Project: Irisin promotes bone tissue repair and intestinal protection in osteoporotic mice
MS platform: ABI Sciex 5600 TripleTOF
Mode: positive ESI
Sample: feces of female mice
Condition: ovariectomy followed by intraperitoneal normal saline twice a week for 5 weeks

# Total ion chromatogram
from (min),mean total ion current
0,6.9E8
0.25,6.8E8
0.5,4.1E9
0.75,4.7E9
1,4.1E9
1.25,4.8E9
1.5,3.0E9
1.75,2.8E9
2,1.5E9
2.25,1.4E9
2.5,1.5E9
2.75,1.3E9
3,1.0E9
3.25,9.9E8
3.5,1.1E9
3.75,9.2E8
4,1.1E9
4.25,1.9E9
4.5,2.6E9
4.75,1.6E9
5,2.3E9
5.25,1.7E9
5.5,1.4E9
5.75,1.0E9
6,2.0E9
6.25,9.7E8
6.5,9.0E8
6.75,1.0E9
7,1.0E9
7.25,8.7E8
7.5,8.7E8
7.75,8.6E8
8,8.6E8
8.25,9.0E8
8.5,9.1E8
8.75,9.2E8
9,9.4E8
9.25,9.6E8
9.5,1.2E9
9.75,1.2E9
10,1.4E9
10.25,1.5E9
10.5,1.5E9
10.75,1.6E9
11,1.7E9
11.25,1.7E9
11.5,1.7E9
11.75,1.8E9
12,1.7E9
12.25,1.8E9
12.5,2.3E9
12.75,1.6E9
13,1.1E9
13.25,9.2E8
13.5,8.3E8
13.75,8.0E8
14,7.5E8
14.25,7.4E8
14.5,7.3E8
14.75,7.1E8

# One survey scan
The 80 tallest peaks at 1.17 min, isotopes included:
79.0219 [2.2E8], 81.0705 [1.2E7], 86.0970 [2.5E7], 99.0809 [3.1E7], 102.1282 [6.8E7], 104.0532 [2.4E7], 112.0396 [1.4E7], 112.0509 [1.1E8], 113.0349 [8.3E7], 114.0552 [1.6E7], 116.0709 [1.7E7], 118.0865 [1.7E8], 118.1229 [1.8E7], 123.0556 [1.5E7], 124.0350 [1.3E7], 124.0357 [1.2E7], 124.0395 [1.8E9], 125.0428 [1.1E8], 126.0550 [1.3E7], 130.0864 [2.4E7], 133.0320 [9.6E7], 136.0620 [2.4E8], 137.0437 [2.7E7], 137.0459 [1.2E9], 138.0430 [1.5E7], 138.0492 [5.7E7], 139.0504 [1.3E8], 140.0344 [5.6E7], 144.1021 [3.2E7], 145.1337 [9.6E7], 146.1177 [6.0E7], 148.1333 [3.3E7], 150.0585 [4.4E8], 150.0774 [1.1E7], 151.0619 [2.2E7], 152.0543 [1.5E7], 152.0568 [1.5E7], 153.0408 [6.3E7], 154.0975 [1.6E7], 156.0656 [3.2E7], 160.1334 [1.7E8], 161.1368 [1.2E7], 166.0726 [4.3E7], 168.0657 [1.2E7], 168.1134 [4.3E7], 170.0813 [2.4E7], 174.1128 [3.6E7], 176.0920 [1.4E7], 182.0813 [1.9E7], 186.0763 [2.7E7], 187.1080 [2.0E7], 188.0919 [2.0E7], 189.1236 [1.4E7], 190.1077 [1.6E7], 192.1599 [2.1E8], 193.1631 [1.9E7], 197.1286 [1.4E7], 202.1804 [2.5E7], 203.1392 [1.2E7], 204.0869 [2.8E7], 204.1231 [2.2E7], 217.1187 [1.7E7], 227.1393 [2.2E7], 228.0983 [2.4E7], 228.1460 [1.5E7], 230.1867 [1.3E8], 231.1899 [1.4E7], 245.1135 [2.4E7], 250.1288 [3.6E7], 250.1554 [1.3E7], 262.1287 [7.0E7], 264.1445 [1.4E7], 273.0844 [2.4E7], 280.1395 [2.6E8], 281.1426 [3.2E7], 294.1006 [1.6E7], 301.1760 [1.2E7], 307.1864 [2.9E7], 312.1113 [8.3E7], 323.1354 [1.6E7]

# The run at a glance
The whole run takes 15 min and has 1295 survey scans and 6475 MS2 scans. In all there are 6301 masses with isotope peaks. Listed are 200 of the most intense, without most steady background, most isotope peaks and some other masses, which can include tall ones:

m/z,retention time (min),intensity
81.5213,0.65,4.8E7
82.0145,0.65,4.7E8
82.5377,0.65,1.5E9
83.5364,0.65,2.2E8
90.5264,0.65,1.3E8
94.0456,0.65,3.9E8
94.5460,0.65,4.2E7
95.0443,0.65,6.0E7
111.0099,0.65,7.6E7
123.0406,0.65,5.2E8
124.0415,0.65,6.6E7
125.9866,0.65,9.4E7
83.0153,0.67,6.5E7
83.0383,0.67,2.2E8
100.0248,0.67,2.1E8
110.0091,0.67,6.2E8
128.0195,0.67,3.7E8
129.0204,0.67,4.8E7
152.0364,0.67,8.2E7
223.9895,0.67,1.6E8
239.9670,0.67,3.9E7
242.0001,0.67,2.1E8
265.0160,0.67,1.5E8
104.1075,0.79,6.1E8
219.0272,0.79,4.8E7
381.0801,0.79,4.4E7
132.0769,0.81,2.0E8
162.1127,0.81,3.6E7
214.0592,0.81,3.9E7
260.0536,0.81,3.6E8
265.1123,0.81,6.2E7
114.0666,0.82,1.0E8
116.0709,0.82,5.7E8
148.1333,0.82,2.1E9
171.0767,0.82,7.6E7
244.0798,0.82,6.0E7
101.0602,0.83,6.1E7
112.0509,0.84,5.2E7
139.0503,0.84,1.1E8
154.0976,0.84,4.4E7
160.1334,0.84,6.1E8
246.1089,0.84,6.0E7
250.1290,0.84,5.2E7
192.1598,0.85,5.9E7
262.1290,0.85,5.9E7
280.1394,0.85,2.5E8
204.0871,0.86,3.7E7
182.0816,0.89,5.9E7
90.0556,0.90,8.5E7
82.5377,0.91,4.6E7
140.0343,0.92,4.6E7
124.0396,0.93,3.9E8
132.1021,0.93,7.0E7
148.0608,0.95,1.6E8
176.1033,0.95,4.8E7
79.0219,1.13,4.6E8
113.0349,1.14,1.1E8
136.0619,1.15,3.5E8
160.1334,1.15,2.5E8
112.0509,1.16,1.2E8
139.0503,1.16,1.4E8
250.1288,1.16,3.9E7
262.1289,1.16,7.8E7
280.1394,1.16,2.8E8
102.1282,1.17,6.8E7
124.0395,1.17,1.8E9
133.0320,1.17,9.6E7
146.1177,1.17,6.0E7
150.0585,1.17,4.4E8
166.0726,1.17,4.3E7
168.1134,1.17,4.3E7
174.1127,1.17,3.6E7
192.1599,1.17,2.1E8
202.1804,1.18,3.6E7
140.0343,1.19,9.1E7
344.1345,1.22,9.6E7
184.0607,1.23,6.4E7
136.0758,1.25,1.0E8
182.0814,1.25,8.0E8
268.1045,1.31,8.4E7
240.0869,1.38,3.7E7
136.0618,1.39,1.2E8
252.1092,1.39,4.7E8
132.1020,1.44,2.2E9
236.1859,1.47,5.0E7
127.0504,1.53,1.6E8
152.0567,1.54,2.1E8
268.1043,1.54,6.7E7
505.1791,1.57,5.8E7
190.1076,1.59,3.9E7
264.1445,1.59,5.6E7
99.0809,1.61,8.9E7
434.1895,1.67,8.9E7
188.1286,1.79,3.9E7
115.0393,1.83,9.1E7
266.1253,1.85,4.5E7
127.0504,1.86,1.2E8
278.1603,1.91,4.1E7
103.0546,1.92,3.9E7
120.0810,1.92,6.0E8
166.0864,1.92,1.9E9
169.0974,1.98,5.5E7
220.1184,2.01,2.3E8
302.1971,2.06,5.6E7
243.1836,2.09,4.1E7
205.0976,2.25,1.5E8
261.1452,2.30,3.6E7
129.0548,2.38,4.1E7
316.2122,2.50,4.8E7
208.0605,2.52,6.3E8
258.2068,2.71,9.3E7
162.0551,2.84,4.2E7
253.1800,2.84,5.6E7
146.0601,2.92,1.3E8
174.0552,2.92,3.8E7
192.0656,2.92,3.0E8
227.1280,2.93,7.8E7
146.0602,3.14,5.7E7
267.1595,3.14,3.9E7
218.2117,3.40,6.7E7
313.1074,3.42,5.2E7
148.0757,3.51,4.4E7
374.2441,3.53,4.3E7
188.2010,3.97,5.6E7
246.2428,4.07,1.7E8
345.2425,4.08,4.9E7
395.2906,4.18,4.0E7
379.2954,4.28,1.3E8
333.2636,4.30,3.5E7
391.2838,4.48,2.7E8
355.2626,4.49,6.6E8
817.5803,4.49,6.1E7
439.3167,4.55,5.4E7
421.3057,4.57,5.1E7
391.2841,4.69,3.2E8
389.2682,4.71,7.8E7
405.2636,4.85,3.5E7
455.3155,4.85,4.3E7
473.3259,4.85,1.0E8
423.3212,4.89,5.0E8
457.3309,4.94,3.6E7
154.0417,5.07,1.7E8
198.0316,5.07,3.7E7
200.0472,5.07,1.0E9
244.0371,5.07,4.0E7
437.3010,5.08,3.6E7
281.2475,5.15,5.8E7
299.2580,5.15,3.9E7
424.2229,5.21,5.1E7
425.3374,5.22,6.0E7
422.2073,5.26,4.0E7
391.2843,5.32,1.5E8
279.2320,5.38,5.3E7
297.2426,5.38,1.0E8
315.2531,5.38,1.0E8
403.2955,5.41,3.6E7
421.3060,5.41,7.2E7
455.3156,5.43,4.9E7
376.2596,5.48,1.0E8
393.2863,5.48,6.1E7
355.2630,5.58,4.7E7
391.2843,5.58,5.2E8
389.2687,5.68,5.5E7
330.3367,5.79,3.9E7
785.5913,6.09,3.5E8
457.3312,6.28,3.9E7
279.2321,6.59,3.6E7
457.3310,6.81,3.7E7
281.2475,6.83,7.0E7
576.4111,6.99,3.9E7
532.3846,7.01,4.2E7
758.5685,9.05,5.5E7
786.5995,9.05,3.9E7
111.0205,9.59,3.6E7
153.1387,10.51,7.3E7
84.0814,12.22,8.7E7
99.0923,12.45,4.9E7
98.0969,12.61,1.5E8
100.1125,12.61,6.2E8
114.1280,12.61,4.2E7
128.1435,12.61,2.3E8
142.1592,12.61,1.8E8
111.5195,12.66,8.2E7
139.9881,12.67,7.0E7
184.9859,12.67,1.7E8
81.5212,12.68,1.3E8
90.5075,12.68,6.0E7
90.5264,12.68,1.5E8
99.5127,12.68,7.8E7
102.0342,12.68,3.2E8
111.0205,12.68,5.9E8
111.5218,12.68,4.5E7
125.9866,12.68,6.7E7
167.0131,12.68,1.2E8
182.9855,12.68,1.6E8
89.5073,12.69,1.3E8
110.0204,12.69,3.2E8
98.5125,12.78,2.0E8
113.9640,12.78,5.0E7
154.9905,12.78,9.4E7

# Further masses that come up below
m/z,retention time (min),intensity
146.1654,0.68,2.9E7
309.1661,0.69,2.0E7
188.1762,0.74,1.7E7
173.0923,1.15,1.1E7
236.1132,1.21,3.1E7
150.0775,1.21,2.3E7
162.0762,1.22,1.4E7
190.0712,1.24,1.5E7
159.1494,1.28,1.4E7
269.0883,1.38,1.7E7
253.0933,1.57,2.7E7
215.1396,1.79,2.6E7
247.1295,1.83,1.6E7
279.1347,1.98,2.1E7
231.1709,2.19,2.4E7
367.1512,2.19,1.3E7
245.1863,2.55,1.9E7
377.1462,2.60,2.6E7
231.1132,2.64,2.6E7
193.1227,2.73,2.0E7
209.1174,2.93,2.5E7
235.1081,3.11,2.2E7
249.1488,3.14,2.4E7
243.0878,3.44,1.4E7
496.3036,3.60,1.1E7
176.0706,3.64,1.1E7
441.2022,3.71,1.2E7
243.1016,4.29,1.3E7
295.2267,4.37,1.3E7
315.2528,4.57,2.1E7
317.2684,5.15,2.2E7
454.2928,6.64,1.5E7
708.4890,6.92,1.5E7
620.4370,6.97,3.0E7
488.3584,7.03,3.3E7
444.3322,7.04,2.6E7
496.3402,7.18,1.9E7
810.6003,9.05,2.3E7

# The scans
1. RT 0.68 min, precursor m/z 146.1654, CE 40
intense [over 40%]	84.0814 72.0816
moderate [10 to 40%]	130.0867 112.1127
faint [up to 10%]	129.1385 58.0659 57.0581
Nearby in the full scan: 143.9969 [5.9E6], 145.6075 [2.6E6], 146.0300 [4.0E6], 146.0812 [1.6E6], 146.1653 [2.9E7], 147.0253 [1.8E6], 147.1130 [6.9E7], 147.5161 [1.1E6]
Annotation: Level 2: spermidine | C7H19N3 | [M+H]+ | NCCCCNCCCN A positional isomer or stereoisomer could give the same spectrum. (Organic nitrogen compounds > Organonitrogen compounds).
Peak formulas, by exact mass: 129.1385: C7H17N2+ (loss of NH3) | 72.0816: C4H10N+ (piece *CCCCN) | 58.0659: C3H8N+ (loss of C4H12N2)

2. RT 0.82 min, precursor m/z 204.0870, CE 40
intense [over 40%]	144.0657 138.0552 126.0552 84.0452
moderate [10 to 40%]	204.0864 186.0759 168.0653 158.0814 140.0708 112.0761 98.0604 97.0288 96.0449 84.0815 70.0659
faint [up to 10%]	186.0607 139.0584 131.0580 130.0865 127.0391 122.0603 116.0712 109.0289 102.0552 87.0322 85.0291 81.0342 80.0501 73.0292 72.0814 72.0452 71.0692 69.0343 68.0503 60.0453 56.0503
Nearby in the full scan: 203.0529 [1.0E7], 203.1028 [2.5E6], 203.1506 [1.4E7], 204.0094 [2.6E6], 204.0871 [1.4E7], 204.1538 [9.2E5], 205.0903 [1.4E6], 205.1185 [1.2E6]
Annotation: [M+H-H2O]+ of C8H15NO6; probably N-acetylglucosamine, CC(=O)NC1C(O)OC(CO)C(O)C1O or a near isomer. Confidence 0.74. Likely class: Organooxygen compounds.
Peak formulas, by exact mass: 204.0864: C8H14NO5+ (precursor) | 186.0759: C8H12NO4+ (loss of H2O) | 168.0653: C8H10NO3+ (loss of 2 H2O) | 158.0814: C7H12NO3+ (loss of CH2O2) | 144.0657: C6H10NO3+ (loss of C2H4O2) | 140.0708: C7H10NO2+ (loss of CH2O2 + H2O) | 138.0552: C7H8NO2+ | 130.0865: C6H12NO2+ (loss of C2H2O3) | 126.0552: C6H8NO2+ (loss of C2H6O3) | 122.0603: C7H8NO+ | 116.0712: C5H10NO2+ (loss of C3H4O3) | 112.0761: C6H10NO+ (loss of C2H4O4) | 109.0289: C6H5O2+ | 98.0604: C5H8NO+ (loss of C3H6O4) | 97.0288: C5H5O2+ (loss of C3H9NO3) | 96.0449: C5H6NO+ (loss of C3H8O4) | 85.0291: C4H5O2+ (loss of C4H9NO3) | 84.0815: C5H10N+ (loss of C3H4O5) | 84.0452: C4H6NO+ (loss of C4H8O4) | 81.0342: C5H5O+ (loss of C3H9NO4) | 80.0501: C5H6N+ (loss of C3H8O5) | 72.0814: C4H10N+ (loss of C4H4O5) | 70.0659: C4H8N+ (loss of C4H6O5) | 69.0343: C4H5O+ (loss of C4H9NO4) | 68.0503: C4H6N+ (loss of C4H8O5) | 60.0453: C2H6NO+ (loss of C6H8O4) | 56.0503: C3H6N+ (loss of C5H8O5)
Structure candidates for C8H15NO6 [M+H-H2O]+, most likely first: N-acetylglucosamine, CC(=O)NC1C(O)OC(CO)C(O)C1O (0.43) | N-Acetyl-D-Mannosamine, CC(=O)NC(C=O)C(O)C(O)C(O)CO (0.05) | CC(=O)NC1C(O)C(O)OC(CO)C1O (0.04) | other (0.48)

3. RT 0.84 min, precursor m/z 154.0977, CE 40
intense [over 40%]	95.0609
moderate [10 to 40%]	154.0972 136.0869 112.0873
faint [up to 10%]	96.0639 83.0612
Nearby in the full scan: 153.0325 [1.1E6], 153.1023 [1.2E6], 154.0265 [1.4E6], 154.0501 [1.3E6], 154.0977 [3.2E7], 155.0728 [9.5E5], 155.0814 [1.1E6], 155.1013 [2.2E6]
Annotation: [M+H]+ of N-Acetylhistamine (C7H11N3O); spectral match. CC(O)=NCCc1cnc[nH]1. Belongs to Organic acids and derivatives / Carboxylic acids and derivatives.
Peak formulas, by exact mass: 154.0972: C7H12N3O+ (precursor) | 136.0869: C7H10N3+ (loss of H2O) | 112.0873: C5H10N3+ (loss of C2H2O) | 95.0609: C5H7N2+ (piece *CCc1cnc[nH]1) | 83.0612: C4H7N2+ (piece *Cc1cnc[nH]1)

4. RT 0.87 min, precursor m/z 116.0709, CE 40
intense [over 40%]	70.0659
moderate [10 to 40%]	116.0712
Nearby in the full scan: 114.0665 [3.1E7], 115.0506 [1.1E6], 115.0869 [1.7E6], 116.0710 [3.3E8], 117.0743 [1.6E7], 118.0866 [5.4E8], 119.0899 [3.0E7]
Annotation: [M+H]+ of C5H9NO2; probably Proline, O=C(O)C1CCCN1 or a near isomer. Confidence 0.85. Likely class: Carboxylic acids and derivatives.
Peak formulas, by exact mass: 116.0712: C5H10NO2+ (precursor) | 70.0659: C4H8N+ (loss of CH2O2)
Structure candidates for C5H9NO2 [M+H]+, most likely first: Proline, O=C(O)C1CCCN1 (0.46) | other (0.54)

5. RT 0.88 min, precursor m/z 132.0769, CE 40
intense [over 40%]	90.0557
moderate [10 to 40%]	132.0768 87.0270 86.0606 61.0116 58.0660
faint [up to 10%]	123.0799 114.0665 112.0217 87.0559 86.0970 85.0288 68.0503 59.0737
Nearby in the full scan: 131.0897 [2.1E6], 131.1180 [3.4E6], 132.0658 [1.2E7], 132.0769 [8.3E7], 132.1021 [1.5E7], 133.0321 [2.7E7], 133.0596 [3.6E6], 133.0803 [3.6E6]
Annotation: Level 3: C4H9N3O2 | [M+H]+ | Creatine or isomer | O=C(O)CN(C)C(=N)N. Belongs to Carboxylic acids and derivatives.
Peak formulas, by exact mass: 132.0768: C4H10N3O2+ (precursor) | 114.0665: C4H8N3O+ (loss of H2O) | 90.0557: C3H8NO2+ (loss of CH2N2) | 87.0559: C3H7N2O+ (loss of CH3NO) | 58.0660: C3H8N+ (loss of CH2N2O2)

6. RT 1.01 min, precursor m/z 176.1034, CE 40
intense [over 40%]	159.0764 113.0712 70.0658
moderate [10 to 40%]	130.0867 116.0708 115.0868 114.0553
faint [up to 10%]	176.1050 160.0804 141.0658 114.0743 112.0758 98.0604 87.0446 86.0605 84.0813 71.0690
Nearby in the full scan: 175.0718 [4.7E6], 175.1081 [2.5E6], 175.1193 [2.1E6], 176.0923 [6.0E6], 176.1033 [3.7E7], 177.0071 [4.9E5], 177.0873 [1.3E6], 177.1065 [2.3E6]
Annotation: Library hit: Citrulline; C6H13N3O3; [M+H]+; OC(=O)C(N)CCCNC(N)=O. (Organic acids and derivatives / Carboxylic acids and derivatives).
Peak formulas, by exact mass: 176.1050: C6H14N3O3+ (precursor) | 159.0764: C6H11N2O3+ (loss of NH3) | 116.0708: C5H10NO2+ (piece *CCCC(N)C(=O)O) | 115.0868: C5H11N2O+ (loss of CH3NO2) | 114.0553: C5H8NO2+ (loss of CH6N2O) | 113.0712: C5H9N2O+ (loss of CH5NO2) | 70.0658: C4H8N+ (loss of C2H6N2O3)

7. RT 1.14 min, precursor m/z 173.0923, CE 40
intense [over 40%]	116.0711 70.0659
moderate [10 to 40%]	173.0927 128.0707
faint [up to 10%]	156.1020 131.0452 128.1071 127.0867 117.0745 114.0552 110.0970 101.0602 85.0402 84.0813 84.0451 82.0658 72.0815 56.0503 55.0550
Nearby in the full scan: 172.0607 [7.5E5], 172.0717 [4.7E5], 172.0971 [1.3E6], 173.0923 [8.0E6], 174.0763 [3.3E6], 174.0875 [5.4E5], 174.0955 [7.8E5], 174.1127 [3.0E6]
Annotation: [M+H]+ of C7H12N2O3; probably Glycyl-L-proline, NCC(=O)N1CCCC1C(=O)O or a near isomer. Confidence 0.82. Likely class: Carboxylic acids and derivatives.
Peak formulas, by exact mass: 173.0927: C7H13N2O3+ (precursor) | 128.0707: C6H10NO2+ (loss of CH3NO) | 127.0867: C6H11N2O+ (loss of CH2O2) | 116.0711: C5H10NO2+ (loss of C2H3NO) | 114.0552: C5H8NO2+ (loss of C2H5NO) | 84.0813: C5H10N+ (loss of C2H3NO3) | 72.0815: C4H10N+ (loss of C3H3NO3) | 70.0659: C4H8N+ (loss of C3H5NO3)

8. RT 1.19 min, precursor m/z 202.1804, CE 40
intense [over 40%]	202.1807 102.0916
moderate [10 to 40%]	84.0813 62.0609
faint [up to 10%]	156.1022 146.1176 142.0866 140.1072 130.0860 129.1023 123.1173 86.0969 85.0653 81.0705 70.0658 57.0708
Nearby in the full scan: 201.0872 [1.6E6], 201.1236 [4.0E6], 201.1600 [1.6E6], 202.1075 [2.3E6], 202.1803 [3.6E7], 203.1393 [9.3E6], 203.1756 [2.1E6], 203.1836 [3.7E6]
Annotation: Putatively 4-Hydroxy-1-(2-hydroxyethyl)-2,2,6,6-tetramethylpiperidine (C11H23NO2, [M+H]+): CC1(C)CC(O)CC(C)(C)N1CCO.
Peak formulas, by exact mass: 202.1807: C11H24NO2+ (precursor) | 146.1176: C7H16NO2+ (loss of C4H8) | 123.1173: C9H15+ | 102.0916: C5H12NO+ (loss of C6H12O) | 85.0653: C5H9O+ (loss of C6H15NO) | 84.0813: C5H10N+ tetrahydropyridinium (piperidine type) | 81.0705: C6H9+ | 62.0609: C2H8NO+ (loss of C9H16O) | 57.0708: C4H9+ (loss of C7H15NO2)

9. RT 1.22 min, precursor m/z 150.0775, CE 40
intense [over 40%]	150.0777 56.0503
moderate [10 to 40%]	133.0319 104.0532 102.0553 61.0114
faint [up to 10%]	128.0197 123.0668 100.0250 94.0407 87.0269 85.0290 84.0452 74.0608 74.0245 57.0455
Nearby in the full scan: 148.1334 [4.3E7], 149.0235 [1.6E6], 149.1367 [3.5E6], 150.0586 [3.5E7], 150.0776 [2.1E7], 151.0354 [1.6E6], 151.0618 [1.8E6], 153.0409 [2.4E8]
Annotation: Likely CNc1ncnc2nc[nH]c12 (C6H7N5, [M+H]+). The spectrum may be mixed.

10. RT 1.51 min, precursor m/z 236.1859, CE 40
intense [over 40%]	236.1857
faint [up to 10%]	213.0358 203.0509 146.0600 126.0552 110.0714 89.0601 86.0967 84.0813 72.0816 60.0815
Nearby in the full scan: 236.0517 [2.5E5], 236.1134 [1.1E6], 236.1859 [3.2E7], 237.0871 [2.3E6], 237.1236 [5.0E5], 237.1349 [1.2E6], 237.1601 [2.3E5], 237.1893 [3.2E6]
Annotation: [M]+ of C11H26NO4; best candidate, uncertain: C[N+](C)(C)CCOCCOCCOCCO. Confidence 0.65. Likely class: Organonitrogen compounds.
Peak formulas, by exact mass: 236.1857: C11H26NO4+ (precursor) | 89.0601: C4H9O2+ (loss of C7H17NO2) | 86.0967: C5H12N+ (loss of C6H14O4) | 84.0813: C5H10N+ | 72.0816: C4H10N+ (loss of C7H16O4) | 60.0815: C3H10N+ (loss of C8H16O4)
Structure candidates for C11H26NO4 [M]+, most likely first: C[N+](C)(C)CCOCCOCCOCCO (0.65) | other (0.35)

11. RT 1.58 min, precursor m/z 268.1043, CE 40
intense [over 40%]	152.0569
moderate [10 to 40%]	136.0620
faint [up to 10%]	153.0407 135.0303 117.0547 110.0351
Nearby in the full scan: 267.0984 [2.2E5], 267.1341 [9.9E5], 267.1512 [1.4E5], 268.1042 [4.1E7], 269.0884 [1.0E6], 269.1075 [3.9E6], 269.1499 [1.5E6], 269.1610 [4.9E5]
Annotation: C10H13N5O4, seen as [M+H]+. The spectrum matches 2'-Deoxyguanosine, N=c1nc(O)c2ncn(C3CC(O)C(CO)O3)c2[nH]1 (MSI level 2). (Purine nucleosides).
Peak formulas, by exact mass: 153.0407: C5H5N4O2+ (loss of C5H9NO2) | 152.0569: C5H6N5O+ (piece *n1cnc2c(O)nc(=N)[nH]c21) | 135.0303: C5H3N4O+ (loss of C5H11NO3) | 117.0547: C5H9O3+ (piece *C1CC(O)C(CO)O1) | 110.0351: C4H4N3O+ (loss of C6H10N2O3)

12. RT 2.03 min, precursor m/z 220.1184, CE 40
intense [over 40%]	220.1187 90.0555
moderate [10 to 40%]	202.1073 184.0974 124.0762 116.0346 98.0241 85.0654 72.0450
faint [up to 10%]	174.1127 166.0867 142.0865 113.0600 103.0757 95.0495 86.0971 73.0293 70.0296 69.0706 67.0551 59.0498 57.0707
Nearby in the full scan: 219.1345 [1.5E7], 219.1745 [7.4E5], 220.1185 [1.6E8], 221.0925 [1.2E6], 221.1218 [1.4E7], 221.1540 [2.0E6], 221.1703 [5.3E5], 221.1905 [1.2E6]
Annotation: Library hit: pantothenic acid; C9H17NO5; [M+H]+; CC(C)(CO)C(O)C(=O)NCCC(=O)O. Belongs to Organic oxygen compounds / Organooxygen compounds.
Peak formulas, by exact mass: 220.1187: C9H18NO5+ (precursor) | 202.1073: C9H16NO4+ (loss of H2O) | 184.0974: C9H14NO3+ (loss of 2 H2O) | 174.1127: C8H16NO3+ (loss of CH2O2) | 166.0867: C9H12NO2+ (loss of 3 H2O) | 142.0865: C7H12NO2+ (loss of C2H6O3) | 124.0762: C7H10NO+ | 116.0346: C4H6NO3+ (piece *C(=O)NCCC(=O)O) | 113.0600: C6H9O2+ (loss of C3H9NO3) | 103.0757: C5H11O2+ (piece *C(O)C(C)(C)CO) | 98.0241: C4H4NO2+ | 95.0495: C6H7O+ | 90.0555: C3H8NO2+ (loss of C6H10O3) | 86.0971: C5H12N+ (loss of C4H6O5) | 85.0654: C5H9O+ (loss of C4H9NO4) | 73.0293: C3H5O2+ (loss of C6H13NO3) | 72.0450: C3H6NO+ (loss of C6H12O4) | 70.0296: C3H4NO+ (loss of C6H14O4) | 69.0706: C5H9+ (loss of C4H9NO5) | 67.0551: C5H7+ (loss of C4H11NO5) | 59.0498: C3H7O+ (loss of C6H11NO4) | 57.0707: C4H9+ (loss of C5H9NO5)

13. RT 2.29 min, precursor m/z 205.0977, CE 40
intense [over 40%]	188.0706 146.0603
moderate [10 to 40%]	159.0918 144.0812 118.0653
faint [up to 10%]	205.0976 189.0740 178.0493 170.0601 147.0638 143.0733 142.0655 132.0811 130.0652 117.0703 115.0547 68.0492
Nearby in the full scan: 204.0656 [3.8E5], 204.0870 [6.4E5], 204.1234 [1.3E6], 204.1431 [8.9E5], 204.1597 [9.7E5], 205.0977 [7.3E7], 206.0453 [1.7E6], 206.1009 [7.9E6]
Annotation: [M+H]+, C11H12N2O2, C(=O)(O)C(N)Cc1c[nH]c2ccccc12, Tryptophan [level 2] A positional isomer or stereoisomer could give the same spectrum. Belongs to Organoheterocyclic compounds > Indoles and derivatives.
Peak formulas, by exact mass: 205.0976: C11H13N2O2+ (precursor) | 188.0706: C11H10NO2+ (loss of NH3) | 170.0601: C11H8NO+ (loss of H2O + NH3) | 159.0918: C10H11N2+ tryptophan immonium | 146.0603: C9H8NO+ (loss of C2H5NO) | 144.0812: C10H10N+ (loss of CH3NO2) | 142.0655: C10H8N+ (loss of CH5NO2) | 132.0811: C9H10N+ (piece *Cc1c[nH]c2ccccc12) | 130.0652: C9H8N+ indolylmethyl (quinolinium) | 118.0653: C8H8N+ (piece *c1c[nH]c2ccccc12) | 117.0703: C9H9+ (loss of C2H4N2O2) | 115.0547: C9H7+ (loss of C2H6N2O2)

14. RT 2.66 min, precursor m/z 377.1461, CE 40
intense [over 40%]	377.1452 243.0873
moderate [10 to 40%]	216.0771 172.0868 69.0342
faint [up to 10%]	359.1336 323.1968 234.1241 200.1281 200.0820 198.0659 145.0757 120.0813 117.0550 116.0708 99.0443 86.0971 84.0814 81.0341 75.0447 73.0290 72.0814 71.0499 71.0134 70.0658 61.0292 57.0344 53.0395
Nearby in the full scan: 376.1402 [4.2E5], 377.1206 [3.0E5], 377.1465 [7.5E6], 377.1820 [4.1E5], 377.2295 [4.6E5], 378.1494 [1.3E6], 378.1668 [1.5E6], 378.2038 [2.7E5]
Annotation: [M+H]+, C17H20N4O6, Cc1cc2nc3c(O)nc(=O)nc-3n(CC(O)C(O)C(O)CO)c2cc1C, Riboflavin [level 2]. Belongs to Organoheterocyclic compounds > Pteridines and derivatives.
Peak formulas, by exact mass: 377.1452: C17H21N4O6+ (precursor) | 243.0873: C11H15O6+ (loss of C6H6N4) | 216.0771: C11H10N3O2+ (loss of C6H11NO4) | 200.0820: C11H10N3O+ (loss of C6H11NO5) | 172.0868: C10H10N3+ | 117.0550: C5H9O3+ | 99.0443: C5H7O2+ | 81.0341: C5H5O+ | 75.0447: C3H7O2+ | 73.0290: C3H5O2+ | 71.0499: C4H7O+ | 71.0134: C3H3O2+ | 69.0342: C4H5O+ | 61.0292: C2H5O2+ | 57.0344: C3H5O+ | 53.0395: C4H5+

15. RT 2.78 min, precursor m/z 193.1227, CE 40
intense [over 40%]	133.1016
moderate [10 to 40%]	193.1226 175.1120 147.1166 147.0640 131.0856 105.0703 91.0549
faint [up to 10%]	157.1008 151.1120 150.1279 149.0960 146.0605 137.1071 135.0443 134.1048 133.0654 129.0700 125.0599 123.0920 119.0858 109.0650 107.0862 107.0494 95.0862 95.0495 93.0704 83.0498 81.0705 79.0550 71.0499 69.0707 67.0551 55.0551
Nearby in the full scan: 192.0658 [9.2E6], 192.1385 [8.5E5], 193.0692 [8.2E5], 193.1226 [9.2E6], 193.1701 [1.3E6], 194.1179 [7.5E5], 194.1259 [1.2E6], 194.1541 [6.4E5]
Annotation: Likely Jasmonic acid, CCC=CCC1C(=O)CCC1CC(=O)O (C12H18O3, [M+H-H2O]+). Confidence 0.73.
Peak formulas, by exact mass: 193.1226: C12H17O2+ (precursor) | 175.1120: C12H15O+ (loss of H2O) | 149.0960: C10H13O+ (loss of C2H4O) | 147.1166: C11H15+ (loss of CH2O2) | 135.0443: C8H7O2+ (loss of C4H10) | 133.1016: C10H13+ (loss of C2H4O2) | 133.0654: C9H9O+ (loss of C3H8O) | 131.0856: C10H11+ (loss of C2H6O2) | 119.0858: C9H11+ (loss of C3H6O2) | 107.0862: C8H11+ (loss of C4H6O2) | 105.0703: C8H9+ (loss of C4H8O2) | 93.0704: C7H9+ (loss of C5H8O2) | 91.0549: C7H7+ (loss of C5H10O2) | 81.0705: C6H9+ (loss of C6H8O2) | 79.0550: C6H7+ (loss of C6H10O2) | 67.0551: C5H7+ (loss of C7H10O2)
Structure candidates for C12H18O3 [M+H-H2O]+, most likely first: Jasmonic acid, CCC=CCC1C(=O)CCC1CC(=O)O (0.73) | other (0.27)

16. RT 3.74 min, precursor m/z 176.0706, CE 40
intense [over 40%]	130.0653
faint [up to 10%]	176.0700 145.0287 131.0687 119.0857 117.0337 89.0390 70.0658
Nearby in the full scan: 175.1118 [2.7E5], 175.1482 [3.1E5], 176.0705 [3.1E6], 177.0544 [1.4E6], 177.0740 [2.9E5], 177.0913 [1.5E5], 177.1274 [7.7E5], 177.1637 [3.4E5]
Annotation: Likely Indole-3-acetic acid, O=C(O)Cc1c[nH]c2ccccc12 (C10H9NO2, [M+H]+). Confidence 0.75. Likely class: Indoles and derivatives.
Peak formulas, by exact mass: 176.0700: C10H10NO2+ (precursor) | 145.0287: C9H5O2+ (loss of CH5N) | 130.0653: C9H8N+ indolylmethyl (quinolinium) | 117.0337: C8H5O+ (loss of C2H5NO)
Structure candidates for C10H9NO2 [M+H]+, most likely first: Indole-3-acetic acid, O=C(O)Cc1c[nH]c2ccccc12 (0.75) | other (0.25)

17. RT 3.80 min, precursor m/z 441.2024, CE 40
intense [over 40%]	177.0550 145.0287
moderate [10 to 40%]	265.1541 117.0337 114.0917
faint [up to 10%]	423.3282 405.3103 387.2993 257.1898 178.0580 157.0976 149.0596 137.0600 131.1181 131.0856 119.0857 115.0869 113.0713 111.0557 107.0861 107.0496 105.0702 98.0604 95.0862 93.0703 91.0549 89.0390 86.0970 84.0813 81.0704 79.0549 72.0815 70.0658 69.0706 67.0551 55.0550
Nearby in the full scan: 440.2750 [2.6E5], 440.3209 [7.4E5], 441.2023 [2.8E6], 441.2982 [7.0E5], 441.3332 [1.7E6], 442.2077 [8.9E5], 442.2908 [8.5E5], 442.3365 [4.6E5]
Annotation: Likely Diferuloyl putrescine, COc1cc(C=CC(=O)NCCCCNC(=O)C=Cc2ccc(O)c(OC)c2)ccc1O (C24H28N2O6, [M+H]+). Confidence 0.82. Likely class: Cinnamic acids and derivatives. The spectrum may be mixed.
Peak formulas, by exact mass: 177.0550: C10H9O3+ feruloyl acylium | 149.0596: C9H9O2+ (piece *C=Cc1ccc(O)c(OC)c1) | 145.0287: C9H5O2+ | 131.1181: C6H15N2O+ | 117.0337: C8H5O+ | 115.0869: C5H11N2O+ | 114.0917: C6H12NO+ | 111.0557: C5H7N2O+ | 95.0862: C7H11+ | 93.0703: C7H9+ | 91.0549: C7H7+ benzyl/tropylium | 89.0390: C7H5+ | 84.0813: C5H10N+ | 81.0704: C6H9+ | 72.0815: C4H10N+ | 70.0658: C4H8N+ | 67.0551: C5H7+
Structure candidates for C24H28N2O6 [M+H]+, most likely first: Diferuloyl putrescine, COc1cc(C=CC(=O)NCCCCNC(=O)C=Cc2ccc(O)c(OC)c2)ccc1O (0.82) | other (0.18)

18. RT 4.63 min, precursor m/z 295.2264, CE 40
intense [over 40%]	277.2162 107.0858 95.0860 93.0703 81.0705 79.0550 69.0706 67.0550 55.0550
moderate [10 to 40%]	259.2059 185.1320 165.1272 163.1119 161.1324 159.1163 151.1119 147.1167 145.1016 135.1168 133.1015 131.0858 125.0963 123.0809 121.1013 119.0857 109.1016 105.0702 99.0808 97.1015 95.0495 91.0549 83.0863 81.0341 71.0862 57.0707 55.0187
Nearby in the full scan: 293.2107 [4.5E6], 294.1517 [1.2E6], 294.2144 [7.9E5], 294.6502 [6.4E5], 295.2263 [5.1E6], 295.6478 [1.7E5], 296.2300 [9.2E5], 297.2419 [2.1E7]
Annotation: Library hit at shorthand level: FA 18:3;O | C18H30O3 | [M+H]+. The places of the oxygens and of any double bond are not determined. Belongs to fatty acid.
Peak formulas, by exact mass: 277.2162: C18H29O2+ (loss of H2O) | 165.1272: C11H17O+ (loss of C7H14O2) | 163.1119: C11H15O+ (loss of C7H16O2) | 161.1324: C12H17+ (loss of C6H14O3) | 151.1119: C10H15O+ (loss of C8H16O2) | 147.1167: C11H15+ (loss of C7H16O3) | 145.1016: C11H13+ | 135.1168: C10H15+ (loss of C8H16O3) | 133.1015: C10H13+ (loss of C8H18O3) | 131.0858: C10H11+ | 125.0963: C8H13O+ (loss of C10H18O2) | 123.0809: C8H11O+ (loss of C10H20O2) | 121.1013: C9H13+ (loss of C9H18O3) | 119.0857: C9H11+ (loss of C9H20O3) | 109.1016: C8H13+ (loss of C10H18O3) | 107.0858: C8H11+ (loss of C10H20O3) | 105.0702: C8H9+ (loss of C10H22O3) | 99.0808: C6H11O+ (loss of C12H20O2) | 97.1015: C7H13+ (loss of C11H18O3) | 95.0860: C7H11+ | 95.0495: C6H7O+ | 93.0703: C7H9+ | 91.0549: C7H7+ | 83.0863: C6H11+ | 81.0705: C6H9+ | 81.0341: C5H5O+ | 79.0550: C6H7+ | 71.0862: C5H11+ | 69.0706: C5H9+ | 67.0550: C5H7+ | 57.0707: C4H9+ | 55.0550: C4H7+

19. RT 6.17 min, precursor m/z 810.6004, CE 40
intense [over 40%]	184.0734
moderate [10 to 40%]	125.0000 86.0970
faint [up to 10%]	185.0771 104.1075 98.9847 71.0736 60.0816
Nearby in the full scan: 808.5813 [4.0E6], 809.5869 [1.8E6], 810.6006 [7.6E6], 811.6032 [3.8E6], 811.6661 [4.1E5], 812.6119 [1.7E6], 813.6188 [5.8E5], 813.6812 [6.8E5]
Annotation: Lipid: PC 38:4 (C46H84NO8P, [M+H]+).
Peak formulas, by exact mass: 184.0734: C5H15NO4P+ | 125.0000: C2H6O4P+ | 98.9847: H4O4P+ | 86.0970: C5H12N+ | 60.0816: C3H10N+

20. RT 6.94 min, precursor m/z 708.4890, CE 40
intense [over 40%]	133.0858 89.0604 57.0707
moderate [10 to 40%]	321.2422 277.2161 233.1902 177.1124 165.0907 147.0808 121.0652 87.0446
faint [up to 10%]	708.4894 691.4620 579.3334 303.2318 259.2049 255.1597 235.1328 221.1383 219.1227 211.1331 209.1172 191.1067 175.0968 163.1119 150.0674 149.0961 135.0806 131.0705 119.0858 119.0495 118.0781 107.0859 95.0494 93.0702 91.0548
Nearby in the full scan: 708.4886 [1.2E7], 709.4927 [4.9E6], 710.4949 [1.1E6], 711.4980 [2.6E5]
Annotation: [M+NH4]+ of C36H66O12; best candidate, uncertain: Octoxynol-11, CC(C)(C)CC(C)(C)c1ccc(OCCOCCOCCOCCOCCOCCOCCOCCOCCOCCOCCO)cc1. Confidence 0.64. Likely class: Benzene and substituted derivatives.
Peak formulas, by exact mass: 708.4894: C36H70NO12+ (precursor) | 691.4620: C36H67O12+ (loss of NH3) | 321.2422: C20H33O3+ | 277.2161: C18H29O2+ | 233.1902: C16H25O+ | 221.1383: C10H21O5+ | 209.1172: C12H17O3+ | 177.1124: C8H17O4+ | 175.0968: C8H15O4+ | 165.0907: C10H13O2+ | 149.0961: C10H13O+ | 147.0808: C10H11O+ | 135.0806: C9H11O+ | 133.0858: C6H13O3+ | 131.0705: C6H11O3+ | 121.0652: C8H9O+ | 119.0858: C9H11+ | 93.0702: C7H9+ | 91.0548: C7H7+ | 89.0604: C4H9O2+ | 87.0446: C4H7O2+ | 57.0707: C4H9+
Structure candidates for C36H66O12 [M+NH4]+, most likely first: Octoxynol-11, CC(C)(C)CC(C)(C)c1ccc(OCCOCCOCCOCCOCCOCCOCCOCCOCCOCCOCCO)cc1 (0.64) | CCCCCCCCc1ccc(OCCOCCOCCOCCOCCOCCOCCOCCOCCOCCOCCO)cc1 (0.03) | other (0.33)

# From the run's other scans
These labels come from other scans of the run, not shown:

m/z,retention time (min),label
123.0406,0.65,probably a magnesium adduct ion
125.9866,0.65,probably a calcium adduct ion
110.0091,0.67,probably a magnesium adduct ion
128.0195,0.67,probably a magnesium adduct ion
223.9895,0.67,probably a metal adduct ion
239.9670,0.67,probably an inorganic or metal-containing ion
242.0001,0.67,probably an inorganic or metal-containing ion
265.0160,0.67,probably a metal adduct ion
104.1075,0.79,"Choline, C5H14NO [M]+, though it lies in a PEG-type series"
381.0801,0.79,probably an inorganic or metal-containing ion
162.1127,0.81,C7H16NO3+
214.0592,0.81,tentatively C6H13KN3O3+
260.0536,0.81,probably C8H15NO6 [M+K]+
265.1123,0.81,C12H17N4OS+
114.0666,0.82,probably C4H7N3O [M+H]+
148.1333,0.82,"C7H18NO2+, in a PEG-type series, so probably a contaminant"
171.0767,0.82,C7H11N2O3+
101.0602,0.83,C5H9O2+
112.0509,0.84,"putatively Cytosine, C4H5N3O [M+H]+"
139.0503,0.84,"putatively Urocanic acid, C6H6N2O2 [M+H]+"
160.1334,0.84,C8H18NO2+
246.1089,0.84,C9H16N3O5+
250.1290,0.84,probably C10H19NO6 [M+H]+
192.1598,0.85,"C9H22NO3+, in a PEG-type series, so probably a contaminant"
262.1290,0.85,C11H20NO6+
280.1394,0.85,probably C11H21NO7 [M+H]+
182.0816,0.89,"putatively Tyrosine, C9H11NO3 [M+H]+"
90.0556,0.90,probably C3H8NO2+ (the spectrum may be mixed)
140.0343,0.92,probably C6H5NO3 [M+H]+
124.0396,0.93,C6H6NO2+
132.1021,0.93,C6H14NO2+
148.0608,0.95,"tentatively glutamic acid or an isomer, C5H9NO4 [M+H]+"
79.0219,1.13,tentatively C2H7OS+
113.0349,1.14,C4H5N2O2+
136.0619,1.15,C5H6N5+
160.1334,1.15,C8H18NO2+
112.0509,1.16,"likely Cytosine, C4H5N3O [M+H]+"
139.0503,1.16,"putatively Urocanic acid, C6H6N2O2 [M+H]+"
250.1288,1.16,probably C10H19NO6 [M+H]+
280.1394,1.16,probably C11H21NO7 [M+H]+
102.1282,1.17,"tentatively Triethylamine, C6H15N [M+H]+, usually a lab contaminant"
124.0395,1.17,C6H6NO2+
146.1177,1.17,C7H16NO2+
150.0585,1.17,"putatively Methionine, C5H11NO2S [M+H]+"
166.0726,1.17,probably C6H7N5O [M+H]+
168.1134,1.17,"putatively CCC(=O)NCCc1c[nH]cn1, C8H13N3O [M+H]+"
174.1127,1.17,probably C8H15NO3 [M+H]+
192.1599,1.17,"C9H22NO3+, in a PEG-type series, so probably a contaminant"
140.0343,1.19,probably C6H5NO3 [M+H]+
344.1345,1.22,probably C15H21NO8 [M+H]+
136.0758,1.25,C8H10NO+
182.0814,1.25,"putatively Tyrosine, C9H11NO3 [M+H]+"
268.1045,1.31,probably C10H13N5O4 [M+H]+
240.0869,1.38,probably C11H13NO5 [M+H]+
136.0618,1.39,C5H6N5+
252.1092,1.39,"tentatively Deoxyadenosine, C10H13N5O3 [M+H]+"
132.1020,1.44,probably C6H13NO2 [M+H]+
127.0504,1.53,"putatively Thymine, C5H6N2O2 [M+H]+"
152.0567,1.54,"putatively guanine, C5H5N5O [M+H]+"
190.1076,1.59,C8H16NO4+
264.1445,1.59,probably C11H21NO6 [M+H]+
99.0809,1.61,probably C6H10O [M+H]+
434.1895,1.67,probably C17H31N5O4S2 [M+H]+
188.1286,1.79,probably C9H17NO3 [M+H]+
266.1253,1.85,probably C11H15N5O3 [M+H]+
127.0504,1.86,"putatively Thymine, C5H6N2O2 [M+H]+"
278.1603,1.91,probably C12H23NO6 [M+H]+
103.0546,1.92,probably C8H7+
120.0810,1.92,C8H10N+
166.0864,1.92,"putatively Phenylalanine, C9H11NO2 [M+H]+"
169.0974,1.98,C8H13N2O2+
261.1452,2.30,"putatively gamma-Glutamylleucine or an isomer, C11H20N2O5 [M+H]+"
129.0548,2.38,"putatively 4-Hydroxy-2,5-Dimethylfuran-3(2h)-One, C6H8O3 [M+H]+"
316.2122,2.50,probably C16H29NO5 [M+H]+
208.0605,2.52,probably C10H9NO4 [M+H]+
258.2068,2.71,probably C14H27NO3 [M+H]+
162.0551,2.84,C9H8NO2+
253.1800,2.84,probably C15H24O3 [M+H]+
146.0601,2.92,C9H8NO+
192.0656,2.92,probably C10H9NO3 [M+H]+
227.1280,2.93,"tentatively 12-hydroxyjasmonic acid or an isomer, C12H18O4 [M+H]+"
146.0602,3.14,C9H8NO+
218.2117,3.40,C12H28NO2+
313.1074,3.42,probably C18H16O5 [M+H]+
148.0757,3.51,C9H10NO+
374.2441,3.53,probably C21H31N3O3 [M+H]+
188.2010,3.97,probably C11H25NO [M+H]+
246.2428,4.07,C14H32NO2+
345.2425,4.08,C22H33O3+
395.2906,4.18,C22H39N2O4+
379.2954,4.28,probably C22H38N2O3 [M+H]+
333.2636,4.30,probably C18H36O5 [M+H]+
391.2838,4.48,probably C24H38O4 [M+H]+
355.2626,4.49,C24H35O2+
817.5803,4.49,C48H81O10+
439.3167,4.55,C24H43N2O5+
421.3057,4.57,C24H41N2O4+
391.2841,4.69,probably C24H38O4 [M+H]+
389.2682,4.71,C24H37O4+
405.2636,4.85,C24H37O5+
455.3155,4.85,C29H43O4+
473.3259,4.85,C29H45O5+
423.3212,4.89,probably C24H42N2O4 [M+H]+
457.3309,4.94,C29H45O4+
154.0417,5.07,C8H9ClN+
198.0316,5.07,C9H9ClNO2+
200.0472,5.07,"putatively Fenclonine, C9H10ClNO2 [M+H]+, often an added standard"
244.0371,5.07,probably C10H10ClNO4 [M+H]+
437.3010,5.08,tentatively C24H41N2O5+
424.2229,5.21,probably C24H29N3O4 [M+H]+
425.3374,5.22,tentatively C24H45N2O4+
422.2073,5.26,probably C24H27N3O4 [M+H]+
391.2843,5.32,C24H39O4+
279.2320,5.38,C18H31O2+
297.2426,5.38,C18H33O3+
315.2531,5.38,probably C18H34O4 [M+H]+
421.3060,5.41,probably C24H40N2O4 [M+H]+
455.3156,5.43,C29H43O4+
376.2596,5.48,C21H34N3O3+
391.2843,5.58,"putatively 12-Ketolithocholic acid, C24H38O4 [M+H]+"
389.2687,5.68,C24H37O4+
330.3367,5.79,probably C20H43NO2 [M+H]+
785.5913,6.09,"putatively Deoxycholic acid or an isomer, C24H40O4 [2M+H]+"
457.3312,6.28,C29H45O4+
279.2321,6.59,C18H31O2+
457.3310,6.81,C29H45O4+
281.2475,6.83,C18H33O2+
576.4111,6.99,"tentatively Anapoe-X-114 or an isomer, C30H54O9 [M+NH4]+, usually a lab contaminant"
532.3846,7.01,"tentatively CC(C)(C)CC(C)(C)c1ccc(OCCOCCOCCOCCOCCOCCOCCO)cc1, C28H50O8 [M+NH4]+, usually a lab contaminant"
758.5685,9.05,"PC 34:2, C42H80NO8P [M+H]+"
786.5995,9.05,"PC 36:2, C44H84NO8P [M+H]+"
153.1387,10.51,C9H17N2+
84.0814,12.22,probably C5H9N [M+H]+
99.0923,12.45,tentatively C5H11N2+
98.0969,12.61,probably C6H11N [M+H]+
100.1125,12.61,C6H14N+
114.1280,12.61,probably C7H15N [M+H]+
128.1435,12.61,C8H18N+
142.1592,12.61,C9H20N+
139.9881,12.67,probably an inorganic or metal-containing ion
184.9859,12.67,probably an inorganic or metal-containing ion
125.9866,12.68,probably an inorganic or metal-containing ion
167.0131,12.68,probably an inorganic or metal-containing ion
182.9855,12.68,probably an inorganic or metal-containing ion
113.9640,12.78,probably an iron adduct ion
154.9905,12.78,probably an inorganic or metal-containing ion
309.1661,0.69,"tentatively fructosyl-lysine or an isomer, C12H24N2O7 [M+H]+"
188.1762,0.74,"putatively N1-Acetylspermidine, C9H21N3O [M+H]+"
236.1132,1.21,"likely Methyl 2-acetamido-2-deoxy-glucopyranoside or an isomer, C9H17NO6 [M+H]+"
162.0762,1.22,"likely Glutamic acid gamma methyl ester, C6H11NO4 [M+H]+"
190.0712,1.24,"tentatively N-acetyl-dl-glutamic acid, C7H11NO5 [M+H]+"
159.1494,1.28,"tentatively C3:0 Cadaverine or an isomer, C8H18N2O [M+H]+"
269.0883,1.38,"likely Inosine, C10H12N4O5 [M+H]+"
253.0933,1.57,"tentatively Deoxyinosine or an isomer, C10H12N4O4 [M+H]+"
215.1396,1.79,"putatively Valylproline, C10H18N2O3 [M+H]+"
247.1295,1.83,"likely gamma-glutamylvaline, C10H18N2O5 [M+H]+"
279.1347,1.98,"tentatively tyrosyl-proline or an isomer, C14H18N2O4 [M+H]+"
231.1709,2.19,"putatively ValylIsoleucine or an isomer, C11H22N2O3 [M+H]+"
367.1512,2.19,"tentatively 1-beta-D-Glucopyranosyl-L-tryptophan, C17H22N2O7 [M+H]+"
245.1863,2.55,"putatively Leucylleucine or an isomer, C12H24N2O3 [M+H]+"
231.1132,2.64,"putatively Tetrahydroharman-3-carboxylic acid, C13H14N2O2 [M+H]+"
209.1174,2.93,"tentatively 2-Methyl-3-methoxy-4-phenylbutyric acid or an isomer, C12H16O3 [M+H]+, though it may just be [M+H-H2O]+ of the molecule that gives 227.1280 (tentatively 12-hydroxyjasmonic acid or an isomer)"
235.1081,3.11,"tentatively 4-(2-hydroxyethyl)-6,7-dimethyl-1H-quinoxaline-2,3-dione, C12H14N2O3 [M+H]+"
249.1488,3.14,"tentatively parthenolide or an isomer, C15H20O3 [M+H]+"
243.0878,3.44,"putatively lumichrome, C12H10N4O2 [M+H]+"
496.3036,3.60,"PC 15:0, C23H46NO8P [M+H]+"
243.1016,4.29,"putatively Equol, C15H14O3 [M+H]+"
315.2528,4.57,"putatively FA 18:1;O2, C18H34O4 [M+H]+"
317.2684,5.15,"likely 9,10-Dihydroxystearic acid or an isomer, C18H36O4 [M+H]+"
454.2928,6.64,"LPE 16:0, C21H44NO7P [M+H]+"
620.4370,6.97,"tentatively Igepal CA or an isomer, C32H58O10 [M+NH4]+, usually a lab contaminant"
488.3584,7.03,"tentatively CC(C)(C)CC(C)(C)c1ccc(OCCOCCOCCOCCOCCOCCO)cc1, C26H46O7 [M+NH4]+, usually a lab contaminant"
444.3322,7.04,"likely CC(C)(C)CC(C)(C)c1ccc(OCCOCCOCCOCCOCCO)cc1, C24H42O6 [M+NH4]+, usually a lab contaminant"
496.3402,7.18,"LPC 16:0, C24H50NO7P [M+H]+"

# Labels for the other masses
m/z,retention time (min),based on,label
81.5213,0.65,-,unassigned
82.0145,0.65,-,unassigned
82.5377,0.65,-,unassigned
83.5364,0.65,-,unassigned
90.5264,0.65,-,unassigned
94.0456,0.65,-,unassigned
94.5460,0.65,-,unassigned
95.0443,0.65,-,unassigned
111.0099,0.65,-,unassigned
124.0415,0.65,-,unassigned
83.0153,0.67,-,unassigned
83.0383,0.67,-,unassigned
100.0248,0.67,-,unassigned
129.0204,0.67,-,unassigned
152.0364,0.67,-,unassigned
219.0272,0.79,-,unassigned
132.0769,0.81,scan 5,"tentatively Creatine or an isomer, C4H9N3O2 [M+H]+"
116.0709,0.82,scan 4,"likely Proline or an isomer, C5H9NO2 [M+H]+"
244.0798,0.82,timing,probably [M+Na]+ of the molecule that gives 260.0536 (C8H15NO6)
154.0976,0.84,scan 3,"putatively N-Acetylhistamine, C7H11N3O [M+H]+"
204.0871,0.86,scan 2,"likely N-acetylglucosamine or an isomer, C8H15NO6 [M+H-H2O]+"
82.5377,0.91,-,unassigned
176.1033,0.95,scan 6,"putatively Citrulline, C6H13N3O3 [M+H]+"
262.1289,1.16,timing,probably [M+H-H2O]+ of the molecule that gives 280.1394 (C11H21NO7)
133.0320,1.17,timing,probably [M+H-NH3]+ of the molecule that gives 150.0585 (putatively Methionine)
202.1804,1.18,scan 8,"putatively 4-Hydroxy-1-(2-hydroxyethyl)-2,2,6,6-tetramethylpiperidine, C11H23NO2 [M+H]+, usually a lab contaminant"
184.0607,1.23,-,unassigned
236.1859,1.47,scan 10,"tentatively C[N+](C)(C)CCOCCOCCOCCO, C11H26NO4 [M]+, usually a lab contaminant"
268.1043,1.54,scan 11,"putatively 2'-Deoxyguanosine, C10H13N5O4 [M+H]+"
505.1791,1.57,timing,probably [2M+H]+ of the molecule that gives 253.0933 (tentatively Deoxyinosine or an isomer)
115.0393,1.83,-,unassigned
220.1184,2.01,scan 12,"putatively pantothenic acid, C9H17NO5 [M+H]+"
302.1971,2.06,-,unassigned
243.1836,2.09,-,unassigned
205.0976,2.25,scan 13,"putatively Tryptophan, C11H12N2O2 [M+H]+"
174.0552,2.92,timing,probably [M+H-H2O]+ of the molecule that gives 192.0656 (C10H9NO3)
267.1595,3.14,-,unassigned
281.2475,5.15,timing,"probably [M+H-2H2O]+ of the molecule that gives 317.2684 (likely 9,10-Dihydroxystearic acid or an isomer)"
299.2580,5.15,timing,"probably [M+H-H2O]+ of the molecule that gives 317.2684 (likely 9,10-Dihydroxystearic acid or an isomer)"
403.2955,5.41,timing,probably [M+H-H2O]+ of the molecule that gives 421.3060 (C24H40N2O4)
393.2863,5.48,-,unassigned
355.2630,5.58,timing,probably [M+H-2H2O]+ of the molecule that gives 391.2843 (putatively 12-Ketolithocholic acid)
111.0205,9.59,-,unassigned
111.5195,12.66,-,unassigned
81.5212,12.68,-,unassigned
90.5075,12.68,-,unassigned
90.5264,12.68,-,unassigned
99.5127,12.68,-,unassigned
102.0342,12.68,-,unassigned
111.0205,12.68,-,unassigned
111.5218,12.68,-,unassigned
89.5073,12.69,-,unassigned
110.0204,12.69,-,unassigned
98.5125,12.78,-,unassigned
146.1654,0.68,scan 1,"putatively spermidine, C7H19N3 [M+H]+"
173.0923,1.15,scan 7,"likely Glycyl-L-proline or an isomer, C7H12N2O3 [M+H]+"
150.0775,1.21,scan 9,"likely CNc1ncnc2nc[nH]c12, C6H7N5 [M+H]+ (the spectrum may be mixed)"
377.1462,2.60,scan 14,"putatively Riboflavin, C17H20N4O6 [M+H]+"
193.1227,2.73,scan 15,"likely Jasmonic acid, C12H18O3 [M+H-H2O]+"
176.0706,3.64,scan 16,"likely Indole-3-acetic acid, C10H9NO2 [M+H]+"
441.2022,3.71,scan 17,"likely Diferuloyl putrescine, C24H28N2O6 [M+H]+ (the spectrum may be mixed)"
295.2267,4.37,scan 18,"putatively FA 18:3;O, C18H30O3 [M+H]+"
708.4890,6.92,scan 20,"tentatively Octoxynol-11, C36H66O12 [M+NH4]+, usually a lab contaminant"
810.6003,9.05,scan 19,"PC 38:4, C46H84NO8P [M+H]+"

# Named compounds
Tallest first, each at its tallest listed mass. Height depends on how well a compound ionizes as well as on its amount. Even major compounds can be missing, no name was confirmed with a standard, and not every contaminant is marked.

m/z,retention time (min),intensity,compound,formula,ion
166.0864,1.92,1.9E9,putatively Phenylalanine,C9H11NO2,[M+H]+
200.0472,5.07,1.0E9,"putatively Fenclonine, often an added standard",C9H10ClNO2,[M+H]+
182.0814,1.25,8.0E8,putatively Tyrosine,C9H11NO3,[M+H]+
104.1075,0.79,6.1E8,Choline,C5H14NO,[M]+
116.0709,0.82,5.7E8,likely Proline or an isomer,C5H9NO2,[M+H]+
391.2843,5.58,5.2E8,putatively 12-Ketolithocholic acid,C24H38O4,[M+H]+
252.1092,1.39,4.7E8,tentatively Deoxyadenosine,C10H13N5O3,[M+H]+
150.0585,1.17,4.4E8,putatively Methionine,C5H11NO2S,[M+H]+
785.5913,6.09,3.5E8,putatively Deoxycholic acid or an isomer,C24H40O4,[2M+H]+
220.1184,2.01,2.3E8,putatively pantothenic acid,C9H17NO5,[M+H]+
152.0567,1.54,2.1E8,putatively guanine,C5H5N5O,[M+H]+
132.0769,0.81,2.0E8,tentatively Creatine or an isomer,C4H9N3O2,[M+H]+
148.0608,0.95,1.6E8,tentatively glutamic acid or an isomer,C5H9NO4,[M+H]+
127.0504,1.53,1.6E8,putatively Thymine,C5H6N2O2,[M+H]+
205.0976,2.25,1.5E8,putatively Tryptophan,C11H12N2O2,[M+H]+
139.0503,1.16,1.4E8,putatively Urocanic acid,C6H6N2O2,[M+H]+
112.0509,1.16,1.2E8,likely Cytosine,C4H5N3O,[M+H]+
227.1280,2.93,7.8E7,tentatively 12-hydroxyjasmonic acid or an isomer,C12H18O4,[M+H]+
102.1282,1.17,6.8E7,"tentatively Triethylamine, usually a lab contaminant",C6H15N,[M+H]+
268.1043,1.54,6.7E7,putatively 2'-Deoxyguanosine,C10H13N5O4,[M+H]+
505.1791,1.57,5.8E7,tentatively Deoxyinosine or an isomer,C10H12N4O4,probably [2M+H]+
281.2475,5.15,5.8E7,"likely 9,10-Dihydroxystearic acid or an isomer",C18H36O4,probably [M+H-2H2O]+
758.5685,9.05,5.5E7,PC 34:2,C42H80NO8P,[M+H]+
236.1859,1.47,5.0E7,"tentatively C[N+](C)(C)CCOCCOCCOCCO, usually a lab contaminant",C11H26NO4,[M]+
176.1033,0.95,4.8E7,putatively Citrulline,C6H13N3O3,[M+H]+
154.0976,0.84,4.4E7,putatively N-Acetylhistamine,C7H11N3O,[M+H]+
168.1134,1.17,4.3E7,putatively CCC(=O)NCCc1c[nH]cn1,C8H13N3O,[M+H]+
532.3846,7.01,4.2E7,"tentatively CC(C)(C)CC(C)(C)c1ccc(OCCOCCOCCOCCOCCOCCOCCO)cc1, usually a lab contaminant",C28H50O8,[M+NH4]+
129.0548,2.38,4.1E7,"putatively 4-Hydroxy-2,5-Dimethylfuran-3(2h)-One",C6H8O3,[M+H]+
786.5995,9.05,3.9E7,PC 36:2,C44H84NO8P,[M+H]+
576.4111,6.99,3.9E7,"tentatively Anapoe-X-114 or an isomer, usually a lab contaminant",C30H54O9,[M+NH4]+
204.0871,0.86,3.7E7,likely N-acetylglucosamine or an isomer,C8H15NO6,[M+H-H2O]+
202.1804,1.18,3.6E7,"putatively 4-Hydroxy-1-(2-hydroxyethyl)-2,2,6,6-tetramethylpiperidine, usually a lab contaminant",C11H23NO2,[M+H]+
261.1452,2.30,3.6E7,putatively gamma-Glutamylleucine or an isomer,C11H20N2O5,[M+H]+
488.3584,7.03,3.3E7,"tentatively CC(C)(C)CC(C)(C)c1ccc(OCCOCCOCCOCCOCCOCCO)cc1, usually a lab contaminant",C26H46O7,[M+NH4]+
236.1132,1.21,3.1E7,likely Methyl 2-acetamido-2-deoxy-glucopyranoside or an isomer,C9H17NO6,[M+H]+
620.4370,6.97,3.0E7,"tentatively Igepal CA or an isomer, usually a lab contaminant",C32H58O10,[M+NH4]+
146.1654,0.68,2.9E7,putatively spermidine,C7H19N3,[M+H]+
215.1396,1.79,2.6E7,putatively Valylproline,C10H18N2O3,[M+H]+
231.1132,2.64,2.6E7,putatively Tetrahydroharman-3-carboxylic acid,C13H14N2O2,[M+H]+
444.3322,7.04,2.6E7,"likely CC(C)(C)CC(C)(C)c1ccc(OCCOCCOCCOCCOCCO)cc1, usually a lab contaminant",C24H42O6,[M+NH4]+
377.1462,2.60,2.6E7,putatively Riboflavin,C17H20N4O6,[M+H]+
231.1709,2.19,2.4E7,putatively ValylIsoleucine or an isomer,C11H22N2O3,[M+H]+
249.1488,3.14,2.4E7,tentatively parthenolide or an isomer,C15H20O3,[M+H]+
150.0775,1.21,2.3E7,likely CNc1ncnc2nc[nH]c12 (the spectrum may be mixed),C6H7N5,[M+H]+
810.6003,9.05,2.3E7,PC 38:4,C46H84NO8P,[M+H]+
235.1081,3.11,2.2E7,"tentatively 4-(2-hydroxyethyl)-6,7-dimethyl-1H-quinoxaline-2,3-dione",C12H14N2O3,[M+H]+
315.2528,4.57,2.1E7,putatively FA 18:1;O2,C18H34O4,[M+H]+
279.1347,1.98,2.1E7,tentatively tyrosyl-proline or an isomer,C14H18N2O4,[M+H]+
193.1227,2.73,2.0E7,likely Jasmonic acid,C12H18O3,[M+H-H2O]+
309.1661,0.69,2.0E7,tentatively fructosyl-lysine or an isomer,C12H24N2O7,[M+H]+
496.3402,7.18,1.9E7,LPC 16:0,C24H50NO7P,[M+H]+
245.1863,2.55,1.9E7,putatively Leucylleucine or an isomer,C12H24N2O3,[M+H]+
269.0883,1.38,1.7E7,likely Inosine,C10H12N4O5,[M+H]+
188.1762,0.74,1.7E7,putatively N1-Acetylspermidine,C9H21N3O,[M+H]+
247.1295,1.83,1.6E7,likely gamma-glutamylvaline,C10H18N2O5,[M+H]+
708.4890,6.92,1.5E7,"tentatively Octoxynol-11, usually a lab contaminant",C36H66O12,[M+NH4]+
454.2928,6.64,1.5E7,LPE 16:0,C21H44NO7P,[M+H]+
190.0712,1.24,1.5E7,tentatively N-acetyl-dl-glutamic acid,C7H11NO5,[M+H]+
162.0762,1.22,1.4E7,likely Glutamic acid gamma methyl ester,C6H11NO4,[M+H]+
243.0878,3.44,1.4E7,putatively lumichrome,C12H10N4O2,[M+H]+
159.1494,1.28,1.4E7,tentatively C3:0 Cadaverine or an isomer,C8H18N2O,[M+H]+
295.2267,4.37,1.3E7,putatively FA 18:3;O,C18H30O3,[M+H]+
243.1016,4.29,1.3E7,putatively Equol,C15H14O3,[M+H]+
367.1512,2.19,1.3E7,tentatively 1-beta-D-Glucopyranosyl-L-tryptophan,C17H22N2O7,[M+H]+
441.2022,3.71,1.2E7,likely Diferuloyl putrescine (the spectrum may be mixed),C24H28N2O6,[M+H]+
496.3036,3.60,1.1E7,PC 15:0,C23H46NO8P,[M+H]+
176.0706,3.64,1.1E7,likely Indole-3-acetic acid,C10H9NO2,[M+H]+
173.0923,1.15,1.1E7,likely Glycyl-L-proline or an isomer,C7H12N2O3,[M+H]+